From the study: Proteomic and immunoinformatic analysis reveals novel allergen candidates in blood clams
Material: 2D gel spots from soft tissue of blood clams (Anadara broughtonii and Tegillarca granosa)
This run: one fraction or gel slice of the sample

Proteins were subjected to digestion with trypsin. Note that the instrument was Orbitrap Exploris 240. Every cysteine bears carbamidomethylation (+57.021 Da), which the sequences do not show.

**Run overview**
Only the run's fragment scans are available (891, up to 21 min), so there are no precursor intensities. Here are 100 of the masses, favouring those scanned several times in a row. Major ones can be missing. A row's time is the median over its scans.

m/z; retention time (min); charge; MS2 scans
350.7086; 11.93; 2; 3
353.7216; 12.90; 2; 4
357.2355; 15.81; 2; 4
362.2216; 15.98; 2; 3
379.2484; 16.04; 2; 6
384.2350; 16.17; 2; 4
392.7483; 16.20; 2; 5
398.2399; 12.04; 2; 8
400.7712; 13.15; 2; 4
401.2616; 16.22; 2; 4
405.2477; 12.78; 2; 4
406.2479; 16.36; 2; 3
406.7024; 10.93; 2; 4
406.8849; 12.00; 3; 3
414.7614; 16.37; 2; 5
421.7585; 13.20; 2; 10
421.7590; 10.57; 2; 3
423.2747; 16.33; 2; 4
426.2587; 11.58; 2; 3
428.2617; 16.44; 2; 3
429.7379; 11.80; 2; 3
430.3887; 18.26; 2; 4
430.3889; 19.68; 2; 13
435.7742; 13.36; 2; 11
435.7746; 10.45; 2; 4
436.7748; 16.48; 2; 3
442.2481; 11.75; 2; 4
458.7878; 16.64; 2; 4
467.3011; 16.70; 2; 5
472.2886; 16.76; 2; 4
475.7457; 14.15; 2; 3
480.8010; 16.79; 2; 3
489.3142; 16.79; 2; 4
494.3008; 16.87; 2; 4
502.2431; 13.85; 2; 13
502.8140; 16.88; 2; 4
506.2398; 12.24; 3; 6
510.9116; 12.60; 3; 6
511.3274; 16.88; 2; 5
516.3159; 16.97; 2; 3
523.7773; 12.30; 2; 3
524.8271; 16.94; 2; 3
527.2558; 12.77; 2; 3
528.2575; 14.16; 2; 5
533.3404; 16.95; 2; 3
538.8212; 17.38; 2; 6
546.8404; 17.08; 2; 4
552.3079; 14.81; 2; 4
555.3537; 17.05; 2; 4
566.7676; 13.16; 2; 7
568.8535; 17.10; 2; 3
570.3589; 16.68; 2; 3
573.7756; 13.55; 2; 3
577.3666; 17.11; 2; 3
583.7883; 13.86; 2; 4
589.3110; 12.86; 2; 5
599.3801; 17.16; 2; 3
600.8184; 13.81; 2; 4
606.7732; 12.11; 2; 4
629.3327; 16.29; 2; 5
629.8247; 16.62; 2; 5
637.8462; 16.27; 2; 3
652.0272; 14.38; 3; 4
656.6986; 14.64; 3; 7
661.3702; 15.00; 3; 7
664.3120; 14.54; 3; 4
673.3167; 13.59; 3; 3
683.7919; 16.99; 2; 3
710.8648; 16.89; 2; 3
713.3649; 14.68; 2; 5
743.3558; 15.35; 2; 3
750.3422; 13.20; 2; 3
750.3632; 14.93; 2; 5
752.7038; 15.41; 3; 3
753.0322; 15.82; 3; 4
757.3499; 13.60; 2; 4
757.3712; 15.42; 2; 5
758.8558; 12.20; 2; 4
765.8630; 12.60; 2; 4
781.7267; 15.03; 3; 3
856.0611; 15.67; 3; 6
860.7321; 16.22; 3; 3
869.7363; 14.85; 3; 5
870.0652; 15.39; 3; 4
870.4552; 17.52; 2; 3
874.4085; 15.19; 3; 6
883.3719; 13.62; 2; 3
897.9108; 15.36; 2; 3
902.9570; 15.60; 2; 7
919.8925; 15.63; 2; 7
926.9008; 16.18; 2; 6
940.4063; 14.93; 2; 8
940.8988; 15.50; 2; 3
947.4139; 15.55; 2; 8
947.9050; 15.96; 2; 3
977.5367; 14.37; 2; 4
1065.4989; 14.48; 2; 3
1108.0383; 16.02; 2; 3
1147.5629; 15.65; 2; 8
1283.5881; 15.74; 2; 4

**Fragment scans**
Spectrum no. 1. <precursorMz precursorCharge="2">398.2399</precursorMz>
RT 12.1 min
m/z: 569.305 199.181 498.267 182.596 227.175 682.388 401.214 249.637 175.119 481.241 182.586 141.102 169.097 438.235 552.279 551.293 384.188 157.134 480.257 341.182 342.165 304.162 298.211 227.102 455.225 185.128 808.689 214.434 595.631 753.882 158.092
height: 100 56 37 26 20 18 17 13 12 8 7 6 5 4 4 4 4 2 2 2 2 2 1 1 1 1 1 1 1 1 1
Interpretation: IIAPPER [0.90]
Matched peaks: 141.10 internal-AP-CO; 157.13 internal-IA-CO; 158.09 y_1-NH3; 169.10 internal-AP; 175.12 y_1; 185.13 internal-IA; 199.18 a_2; 227.10 internal-PE; 227.18 b_2; 249.64 y_4++; 298.21 b_3; 304.16 y_2; 384.19 y_3-NH3; 401.21 y_3; 480.26 y_4-H2O; 481.24 y_4-NH3; 498.27 y_4; 551.29 y_5-H2O; 552.28 y_5-NH3; 569.31 y_5; 682.39 y_6

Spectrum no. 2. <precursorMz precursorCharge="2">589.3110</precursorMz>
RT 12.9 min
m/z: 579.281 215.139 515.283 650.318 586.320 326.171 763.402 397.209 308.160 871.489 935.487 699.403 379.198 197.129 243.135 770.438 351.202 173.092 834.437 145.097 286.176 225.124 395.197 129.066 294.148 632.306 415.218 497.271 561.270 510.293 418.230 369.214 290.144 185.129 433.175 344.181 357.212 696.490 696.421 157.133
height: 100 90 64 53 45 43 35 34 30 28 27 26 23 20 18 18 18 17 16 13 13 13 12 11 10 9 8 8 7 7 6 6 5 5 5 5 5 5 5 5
Interpretation: EITALAPSTM[Oxidation]K [0.99]
Matched peaks: 145.10 internal-TA-CO; 157.13 internal-AL-CO; 173.09 internal-TA; 185.13 internal-AL; 215.14 a_2; 225.12 b_2-H2O; 243.14 b_2; 286.18 internal-ITA; 290.14 y_5++; 294.15 y_2; 326.17 b_3-H2O; 344.18 b_3; 357.21 internal-TALA; 369.21 internal-LAPS; 395.20 y_3; 397.21 b_4-H2O; 415.22 b_4; 418.23 y_4-CH4SO; 433.18 internal-PSTM[Oxidation]; 510.29 b_5-H2O; 515.28 y_5-CH4SO; 561.27 y_5-H2O; 579.28 y_5; 586.32 y_6-CH4SO; 632.31 y_6-H2O; 650.32 y_6; 699.40 y_7-CH4SO; 763.40 y_7; 770.44 y_8-CH4SO; 834.44 y_8; 871.49 y_9-CH4SO; 935.49 y_9

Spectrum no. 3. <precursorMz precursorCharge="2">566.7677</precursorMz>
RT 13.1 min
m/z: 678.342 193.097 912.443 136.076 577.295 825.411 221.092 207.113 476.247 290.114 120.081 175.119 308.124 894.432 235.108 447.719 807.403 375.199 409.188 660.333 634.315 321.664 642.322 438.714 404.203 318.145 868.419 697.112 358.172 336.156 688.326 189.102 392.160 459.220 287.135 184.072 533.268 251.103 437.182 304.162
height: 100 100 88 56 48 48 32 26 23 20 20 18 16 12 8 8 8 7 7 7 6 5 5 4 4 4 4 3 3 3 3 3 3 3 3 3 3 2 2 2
Interpretation: GYSFTTTAER [0.99]
Matched peaks: 120.08 imm F; 136.08 imm Y; 175.12 y_1; 193.10 a_2; 207.11 internal-SF-CO; 221.09 b_2; 235.11 internal-SF; 251.10 internal-YS; 287.14 y_2-NH3; 290.11 b_3-H2O; 304.16 y_2; 308.12 b_3; 318.15 internal-SFT-H2O; 336.16 internal-SFT; 358.17 y_3-NH3; 375.20 y_3; 404.20 y_7-H2O++; 437.18 b_4-H2O; 447.72 y_8-H2O++; 459.22 y_4-NH3; 476.25 y_4; 577.30 y_5; 660.33 y_6-H2O; 678.34 y_6; 807.40 y_7-H2O; 825.41 y_7; 894.43 y_8-H2O; 912.44 y_8

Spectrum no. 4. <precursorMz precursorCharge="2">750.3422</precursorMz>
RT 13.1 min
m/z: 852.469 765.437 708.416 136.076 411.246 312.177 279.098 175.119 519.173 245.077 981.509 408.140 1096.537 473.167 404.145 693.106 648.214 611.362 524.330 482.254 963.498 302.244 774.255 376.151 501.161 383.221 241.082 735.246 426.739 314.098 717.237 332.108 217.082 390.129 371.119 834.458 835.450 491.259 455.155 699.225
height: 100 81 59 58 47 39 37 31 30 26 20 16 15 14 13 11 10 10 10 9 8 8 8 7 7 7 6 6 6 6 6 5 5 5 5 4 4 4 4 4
Interpretation: [Gln->pyro-Glu]-QEYDESGPSIVHR [0.99]
Matched peaks: 136.08 imm Y; 175.12 y_1; 217.08 internal-ES; 241.08 b_2; 245.08 internal-DE; 279.10 internal-YD; 312.18 y_2; 314.10 internal-DES-H2O; 332.11 internal-DES; 376.15 a_3; 383.22 y_7++; 390.13 internal-EYD-H2O; 404.15 b_3; 408.14 internal-EYD; 411.25 y_3; 426.74 y_8++; 482.25 y_9-H2O++; 491.26 y_9++; 501.16 b_4-H2O; 519.17 b_4; 524.33 y_4; 611.36 y_5; 648.21 b_5; 708.42 y_6; 717.24 b_6-H2O; 735.25 b_6; 765.44 y_7; 774.26 b_7-H2O; 834.46 y_8-H2O; 835.45 y_8-NH3; 852.47 y_8; 963.50 y_9-H2O; 981.51 y_9; 1096.54 y_10

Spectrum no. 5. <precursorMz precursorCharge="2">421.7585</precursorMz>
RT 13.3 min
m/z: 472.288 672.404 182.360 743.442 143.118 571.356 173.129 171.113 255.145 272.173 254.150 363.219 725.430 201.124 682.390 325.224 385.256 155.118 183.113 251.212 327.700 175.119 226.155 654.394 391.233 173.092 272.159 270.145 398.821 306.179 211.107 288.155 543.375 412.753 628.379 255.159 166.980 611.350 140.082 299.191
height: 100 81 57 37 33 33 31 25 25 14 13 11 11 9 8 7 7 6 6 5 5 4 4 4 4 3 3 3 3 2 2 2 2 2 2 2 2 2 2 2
Interpretation: VATVSLPR [0.99]
Matched peaks: 143.12 a_2; 171.11 b_2; 173.09 internal-AT; 173.13 internal-TV-CO; 175.12 y_1; 183.11 internal-TV-H2O; 201.12 internal-TV; 254.15 b_3-H2O; 255.15 y_2-NH3; 270.15 internal-TVS-H2O; 272.16 b_3; 272.17 y_2; 288.16 internal-TVS; 327.70 y_6-H2O++; 363.22 y_7-H2O++; 385.26 y_3; 412.75 parent-H2O++; 472.29 y_4; 654.39 y_6-H2O; 672.40 y_6; 725.43 y_7-H2O; 743.44 y_7

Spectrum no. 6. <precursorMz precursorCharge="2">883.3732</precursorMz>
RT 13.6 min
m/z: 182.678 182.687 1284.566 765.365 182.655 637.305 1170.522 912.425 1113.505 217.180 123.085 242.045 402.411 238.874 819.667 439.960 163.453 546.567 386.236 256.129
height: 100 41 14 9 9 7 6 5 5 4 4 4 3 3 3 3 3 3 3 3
Interpretation: FSSCGGGGGSFGAGGGFGSR [0.90]
Matched peaks: 637.31 y_7; 765.37 y_9; 912.43 y_10; 1113.51 y_13; 1170.52 y_14; 1284.57 y_16

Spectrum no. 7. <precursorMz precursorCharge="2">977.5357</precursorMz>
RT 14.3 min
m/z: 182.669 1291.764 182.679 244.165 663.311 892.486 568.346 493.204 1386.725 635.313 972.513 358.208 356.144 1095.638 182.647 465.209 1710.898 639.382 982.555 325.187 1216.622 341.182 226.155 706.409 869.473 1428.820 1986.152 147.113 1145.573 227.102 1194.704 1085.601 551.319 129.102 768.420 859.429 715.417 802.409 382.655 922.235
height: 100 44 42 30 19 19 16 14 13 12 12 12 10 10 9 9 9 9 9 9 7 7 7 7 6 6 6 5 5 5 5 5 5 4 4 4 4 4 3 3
Interpretation: VAPEEHPVLLTEAPLNPK [0.99]
Matched peaks: 129.10 y_1-H2O; 147.11 y_1; 226.16 y_2-H2O; 227.10 internal-PE; 244.17 y_2; 325.19 internal-PLN; 341.18 y_3-NH3; 356.14 internal-PEE; 358.21 y_3; 493.20 internal-PEEH; 551.32 y_5-NH3; 568.35 y_5; 635.31 a_6; 639.38 y_6; 663.31 b_6; 706.41 y_13-NH3++; 768.42 y_7; 859.43 b_8; 869.47 y_8; 892.49 y_16++; 972.51 b_9; 982.56 y_9; 1085.60 b_10; 1095.64 y_10; 1194.70 y_11; 1291.76 y_12; 1386.73 b_13; 1428.82 y_13; 1710.90 b_16

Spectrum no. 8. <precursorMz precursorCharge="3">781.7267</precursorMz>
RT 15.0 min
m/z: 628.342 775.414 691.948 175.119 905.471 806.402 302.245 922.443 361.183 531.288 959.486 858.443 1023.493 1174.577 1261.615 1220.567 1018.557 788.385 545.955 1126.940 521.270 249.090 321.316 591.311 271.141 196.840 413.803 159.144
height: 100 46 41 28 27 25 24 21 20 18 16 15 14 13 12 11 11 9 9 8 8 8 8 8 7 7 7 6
Interpretation: KDLYANTVLSGGTTM[Oxidation]FPGIADR [0.90]
Matched peaks: 175.12 y_1; 249.09 internal-TM[Oxidation]; 361.18 y_3; 531.29 y_5; 591.31 b_5; 628.34 y_6; 775.41 y_7; 806.40 b_7; 858.44 y_8-CH4SO; 905.47 b_8; 922.44 y_8; 1018.56 b_9; 1023.49 y_9; 1174.58 y_12-CH4SO; 1220.57 y_12-H2O; 1261.62 y_13-CH4SO

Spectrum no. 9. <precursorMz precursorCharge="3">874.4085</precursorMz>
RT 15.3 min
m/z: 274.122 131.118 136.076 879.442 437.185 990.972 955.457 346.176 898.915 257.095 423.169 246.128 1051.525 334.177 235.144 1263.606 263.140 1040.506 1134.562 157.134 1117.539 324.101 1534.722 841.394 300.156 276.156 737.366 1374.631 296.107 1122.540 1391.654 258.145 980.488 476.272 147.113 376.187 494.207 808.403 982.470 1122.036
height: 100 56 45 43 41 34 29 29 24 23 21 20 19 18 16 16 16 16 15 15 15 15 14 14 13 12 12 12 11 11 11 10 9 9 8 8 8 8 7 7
Interpretation: LCYVALDFEQEMQTAATSSSLEK [0.90]
Matched peaks: 136.08 imm Y; 147.11 y_1; 246.13 a_2; 258.15 y_2-H2O; 274.12 b_2; 276.16 y_2; 300.16 internal-ALD; 334.18 internal-YVA; 376.19 internal-LDF; 423.17 internal-CYV; 437.19 b_3; 476.27 y_4; 494.21 internal-CYVA; 982.47 b_8

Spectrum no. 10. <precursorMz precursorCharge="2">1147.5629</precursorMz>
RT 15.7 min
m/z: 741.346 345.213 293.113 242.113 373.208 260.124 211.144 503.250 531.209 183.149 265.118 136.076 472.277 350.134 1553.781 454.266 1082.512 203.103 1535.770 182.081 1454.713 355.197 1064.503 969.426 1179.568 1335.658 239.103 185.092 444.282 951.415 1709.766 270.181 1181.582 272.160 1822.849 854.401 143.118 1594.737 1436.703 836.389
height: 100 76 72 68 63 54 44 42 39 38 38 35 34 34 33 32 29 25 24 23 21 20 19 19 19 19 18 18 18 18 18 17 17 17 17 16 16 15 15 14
Interpretation: TTGIVLDSGDGVTHTVPIYEGY [0.99]
Matched peaks: 136.08 imm Y; 182.08 y_1; 183.15 internal-PI-CO; 185.09 b_2-H2O; 203.10 b_2; 211.14 internal-PI; 239.10 y_2; 242.11 b_3-H2O; 260.12 b_3; 265.12 internal-YE-CO; 270.18 internal-GIV; 272.16 internal-TGI; 293.11 internal-YE; 345.21 a_4; 350.13 y_3-H2O; 355.20 b_4-H2O; 373.21 b_4; 444.28 a_5; 454.27 b_5-H2O; 472.28 b_5; 503.25 internal-PIYE; 531.21 y_4; 741.35 y_6; 1179.57 y_10; 1335.66 y_12; 1436.70 b_15-H2O; 1454.71 b_15; 1535.77 b_16-H2O; 1553.78 b_16; 1594.74 y_15; 1709.77 y_16; 1822.85 y_17

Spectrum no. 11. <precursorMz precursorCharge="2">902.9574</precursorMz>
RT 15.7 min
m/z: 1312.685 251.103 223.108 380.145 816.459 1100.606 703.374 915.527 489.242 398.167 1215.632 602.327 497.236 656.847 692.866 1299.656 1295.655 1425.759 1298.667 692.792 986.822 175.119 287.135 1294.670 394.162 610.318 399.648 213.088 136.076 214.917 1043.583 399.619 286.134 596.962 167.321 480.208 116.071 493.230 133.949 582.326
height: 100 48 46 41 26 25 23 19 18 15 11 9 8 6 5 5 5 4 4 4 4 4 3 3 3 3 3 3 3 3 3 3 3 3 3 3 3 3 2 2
Interpretation: SYELPDGQIITIGNER [0.99]
Matched peaks: 136.08 imm Y; 175.12 y_1; 213.09 internal-PD; 223.11 a_2; 251.10 b_2; 287.14 y_2-NH3; 380.15 b_3; 398.17 internal-PDGQ; 493.23 b_4; 656.85 y_12++; 915.53 y_8; 1043.58 y_9; 1100.61 y_10; 1215.63 y_11; 1294.67 y_12-H2O; 1295.66 y_12-NH3; 1312.69 y_12; 1425.76 y_13

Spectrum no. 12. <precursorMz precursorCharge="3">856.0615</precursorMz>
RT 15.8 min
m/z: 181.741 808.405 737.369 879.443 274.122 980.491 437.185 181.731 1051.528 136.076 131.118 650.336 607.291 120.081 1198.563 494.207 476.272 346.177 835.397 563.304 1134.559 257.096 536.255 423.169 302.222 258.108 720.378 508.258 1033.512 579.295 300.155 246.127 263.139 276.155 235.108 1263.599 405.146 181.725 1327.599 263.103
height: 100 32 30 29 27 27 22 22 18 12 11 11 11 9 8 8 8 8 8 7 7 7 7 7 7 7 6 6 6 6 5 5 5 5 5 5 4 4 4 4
Interpretation: LCYVALDFEQEM[Oxidation]ATAASSSSLEK [0.95]
Matched peaks: 120.08 imm F; 136.08 imm Y; 235.11 internal-DF-CO; 246.13 a_2; 258.11 internal-EQ; 263.10 internal-DF; 263.14 internal-YV; 274.12 b_2; 276.16 y_2; 300.16 internal-ALD; 405.15 internal-QEM[Oxidation]; 423.17 internal-CYV; 437.19 b_3; 476.27 y_4; 494.21 internal-CYVA; 508.26 a_4; 536.26 b_4; 563.30 y_5; 579.30 a_5; 607.29 b_5; 650.34 y_6; 720.38 b_6; 737.37 y_7; 808.41 y_8; 835.40 b_7; 879.44 y_9; 980.49 y_10; 1033.51 y_11-H2O; 1051.53 y_11; 1134.56 y_12-CH4SO; 1198.56 y_12; 1263.60 y_13-CH4SO; 1327.60 y_13

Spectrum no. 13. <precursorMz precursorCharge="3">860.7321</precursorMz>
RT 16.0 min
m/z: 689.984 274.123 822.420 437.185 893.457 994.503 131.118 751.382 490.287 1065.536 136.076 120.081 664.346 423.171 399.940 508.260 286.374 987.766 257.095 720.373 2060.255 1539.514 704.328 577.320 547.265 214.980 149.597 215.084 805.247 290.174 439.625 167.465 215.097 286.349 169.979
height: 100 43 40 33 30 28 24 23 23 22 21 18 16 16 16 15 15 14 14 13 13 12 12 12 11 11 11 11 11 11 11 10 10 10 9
Interpretation: LCYVALDFEQEM[Oxidation]ATAASTSSLEK [0.90]
Matched peaks: 120.08 imm F; 136.08 imm Y; 274.12 b_2; 423.17 internal-CYV; 437.19 b_3; 664.35 y_6; 720.37 b_6; 751.38 y_7; 822.42 y_8; 893.46 y_9; 994.50 y_10; 1065.54 y_11

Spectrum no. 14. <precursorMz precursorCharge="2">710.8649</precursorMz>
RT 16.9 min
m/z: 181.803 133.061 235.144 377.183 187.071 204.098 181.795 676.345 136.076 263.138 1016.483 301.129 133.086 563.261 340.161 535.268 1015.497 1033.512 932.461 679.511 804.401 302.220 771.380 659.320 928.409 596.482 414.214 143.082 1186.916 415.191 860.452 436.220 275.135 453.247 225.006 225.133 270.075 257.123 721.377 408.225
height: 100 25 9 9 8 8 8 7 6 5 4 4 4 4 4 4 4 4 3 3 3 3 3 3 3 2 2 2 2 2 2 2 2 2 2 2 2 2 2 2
Interpretation: YVNWIQQTIAAN [0.99]
Matched peaks: 133.06 y_1; 136.08 imm Y; 187.07 y_2-NH3; 204.10 y_2; 235.14 a_2; 257.12 y_3-H2O; 263.14 b_2; 275.14 y_3; 377.18 b_3; 414.21 internal-NWI; 535.27 a_4; 563.26 b_4; 659.32 b_5-NH3; 676.35 b_5; 804.40 b_6; 932.46 b_7; 1015.50 b_8-H2O; 1016.48 b_8-NH3; 1033.51 b_8

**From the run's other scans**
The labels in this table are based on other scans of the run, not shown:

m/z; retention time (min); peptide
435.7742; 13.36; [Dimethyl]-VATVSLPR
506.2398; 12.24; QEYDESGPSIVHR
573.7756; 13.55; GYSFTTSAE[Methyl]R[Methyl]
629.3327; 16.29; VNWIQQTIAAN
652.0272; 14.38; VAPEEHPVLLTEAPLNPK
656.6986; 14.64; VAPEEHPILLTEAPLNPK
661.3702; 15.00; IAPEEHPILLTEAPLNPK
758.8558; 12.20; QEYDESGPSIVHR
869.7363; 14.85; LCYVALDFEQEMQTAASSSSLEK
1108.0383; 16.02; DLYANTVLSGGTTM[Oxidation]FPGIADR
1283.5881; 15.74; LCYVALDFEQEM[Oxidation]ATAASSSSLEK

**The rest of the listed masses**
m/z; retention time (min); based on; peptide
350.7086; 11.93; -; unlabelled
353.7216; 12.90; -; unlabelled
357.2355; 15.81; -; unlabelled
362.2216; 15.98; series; likely a PEG-type polymer or detergent, one of a series 44.026 Da apart in neutral mass
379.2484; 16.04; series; likely a PEG-type polymer or detergent, one of a series 44.026 Da apart in neutral mass
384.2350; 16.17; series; likely a PEG-type polymer or detergent, one of a series 44.026 Da apart in neutral mass
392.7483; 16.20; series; likely a PEG-type polymer or detergent, one of a series 44.026 Da apart in neutral mass
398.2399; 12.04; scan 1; IIAPPER
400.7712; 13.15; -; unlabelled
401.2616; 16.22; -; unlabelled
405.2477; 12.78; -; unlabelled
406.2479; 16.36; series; likely a PEG-type polymer or detergent, one of a series 44.026 Da apart in neutral mass
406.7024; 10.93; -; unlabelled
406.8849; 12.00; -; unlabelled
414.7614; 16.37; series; likely a PEG-type polymer or detergent, one of a series 44.026 Da apart in neutral mass
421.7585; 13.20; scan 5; VATVSLPR
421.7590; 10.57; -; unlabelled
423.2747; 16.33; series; likely a PEG-type polymer or detergent, one of a series 44.026 Da apart in neutral mass
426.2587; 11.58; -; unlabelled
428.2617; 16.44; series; likely a PEG-type polymer or detergent, one of a series 44.026 Da apart in neutral mass
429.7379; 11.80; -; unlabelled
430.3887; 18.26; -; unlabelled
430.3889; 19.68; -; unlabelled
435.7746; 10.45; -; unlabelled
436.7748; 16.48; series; likely a PEG-type polymer or detergent, one of a series 44.026 Da apart in neutral mass
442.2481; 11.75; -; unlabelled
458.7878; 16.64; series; likely a PEG-type polymer or detergent, one of a series 44.026 Da apart in neutral mass
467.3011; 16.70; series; likely a PEG-type polymer or detergent, one of a series 44.026 Da apart in neutral mass
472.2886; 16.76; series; likely a PEG-type polymer or detergent, one of a series 44.026 Da apart in neutral mass
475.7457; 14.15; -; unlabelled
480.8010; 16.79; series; likely a PEG-type polymer or detergent, one of a series 44.026 Da apart in neutral mass
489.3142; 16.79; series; likely a PEG-type polymer or detergent, one of a series 44.026 Da apart in neutral mass
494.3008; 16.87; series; likely a PEG-type polymer or detergent, one of a series 44.026 Da apart in neutral mass
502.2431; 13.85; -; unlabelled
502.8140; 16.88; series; likely a PEG-type polymer or detergent, one of a series 44.026 Da apart in neutral mass
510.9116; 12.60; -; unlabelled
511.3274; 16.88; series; likely a PEG-type polymer or detergent, one of a series 44.026 Da apart in neutral mass
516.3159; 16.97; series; likely a PEG-type polymer or detergent, one of a series 44.026 Da apart in neutral mass
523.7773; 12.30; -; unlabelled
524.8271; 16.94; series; likely a PEG-type polymer or detergent, one of a series 44.026 Da apart in neutral mass
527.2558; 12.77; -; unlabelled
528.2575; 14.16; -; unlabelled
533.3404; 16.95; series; likely a PEG-type polymer or detergent, one of a series 44.026 Da apart in neutral mass
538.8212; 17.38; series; likely a PEG-type polymer or detergent, one of a series 44.026 Da apart in neutral mass
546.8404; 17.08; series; likely a PEG-type polymer or detergent, one of a series 44.026 Da apart in neutral mass
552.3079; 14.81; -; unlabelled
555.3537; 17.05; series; likely a PEG-type polymer or detergent, one of a series 44.026 Da apart in neutral mass
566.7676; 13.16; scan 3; GYSFTTTAER
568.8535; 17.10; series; likely a PEG-type polymer or detergent, one of a series 44.026 Da apart in neutral mass
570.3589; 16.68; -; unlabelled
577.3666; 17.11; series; likely a PEG-type polymer or detergent, one of a series 44.026 Da apart in neutral mass
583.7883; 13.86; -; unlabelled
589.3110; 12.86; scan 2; EITALAPSTM[Oxidation]K
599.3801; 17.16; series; likely a PEG-type polymer or detergent, one of a series 44.026 Da apart in neutral mass
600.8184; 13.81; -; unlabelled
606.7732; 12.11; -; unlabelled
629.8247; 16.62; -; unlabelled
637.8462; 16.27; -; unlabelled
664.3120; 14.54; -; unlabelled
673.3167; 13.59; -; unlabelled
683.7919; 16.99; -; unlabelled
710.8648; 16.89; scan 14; YVNWIQQTIAAN
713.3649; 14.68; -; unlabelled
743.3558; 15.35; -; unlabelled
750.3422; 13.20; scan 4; [Gln->pyro-Glu]-QEYDESGPSIVHR
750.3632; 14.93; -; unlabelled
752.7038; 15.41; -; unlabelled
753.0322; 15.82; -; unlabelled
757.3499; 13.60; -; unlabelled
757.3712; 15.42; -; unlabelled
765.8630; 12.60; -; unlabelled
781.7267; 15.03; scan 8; KDLYANTVLSGGTTM[Oxidation]FPGIADR
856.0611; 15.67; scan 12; LCYVALDFEQEM[Oxidation]ATAASSSSLEK
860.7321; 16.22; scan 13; LCYVALDFEQEM[Oxidation]ATAASTSSLEK
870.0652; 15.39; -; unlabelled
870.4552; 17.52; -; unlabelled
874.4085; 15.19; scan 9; LCYVALDFEQEMQTAATSSSLEK
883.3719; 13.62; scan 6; FSSCGGGGGSFGAGGGFGSR
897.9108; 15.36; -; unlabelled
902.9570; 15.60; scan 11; SYELPDGQIITIGNER
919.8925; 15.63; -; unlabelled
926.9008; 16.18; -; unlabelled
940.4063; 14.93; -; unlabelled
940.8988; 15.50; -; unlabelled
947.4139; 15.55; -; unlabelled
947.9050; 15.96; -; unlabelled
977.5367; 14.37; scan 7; VAPEEHPVLLTEAPLNPK
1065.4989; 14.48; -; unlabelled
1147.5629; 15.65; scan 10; TTGIVLDSGDGVTHTVPIYEGY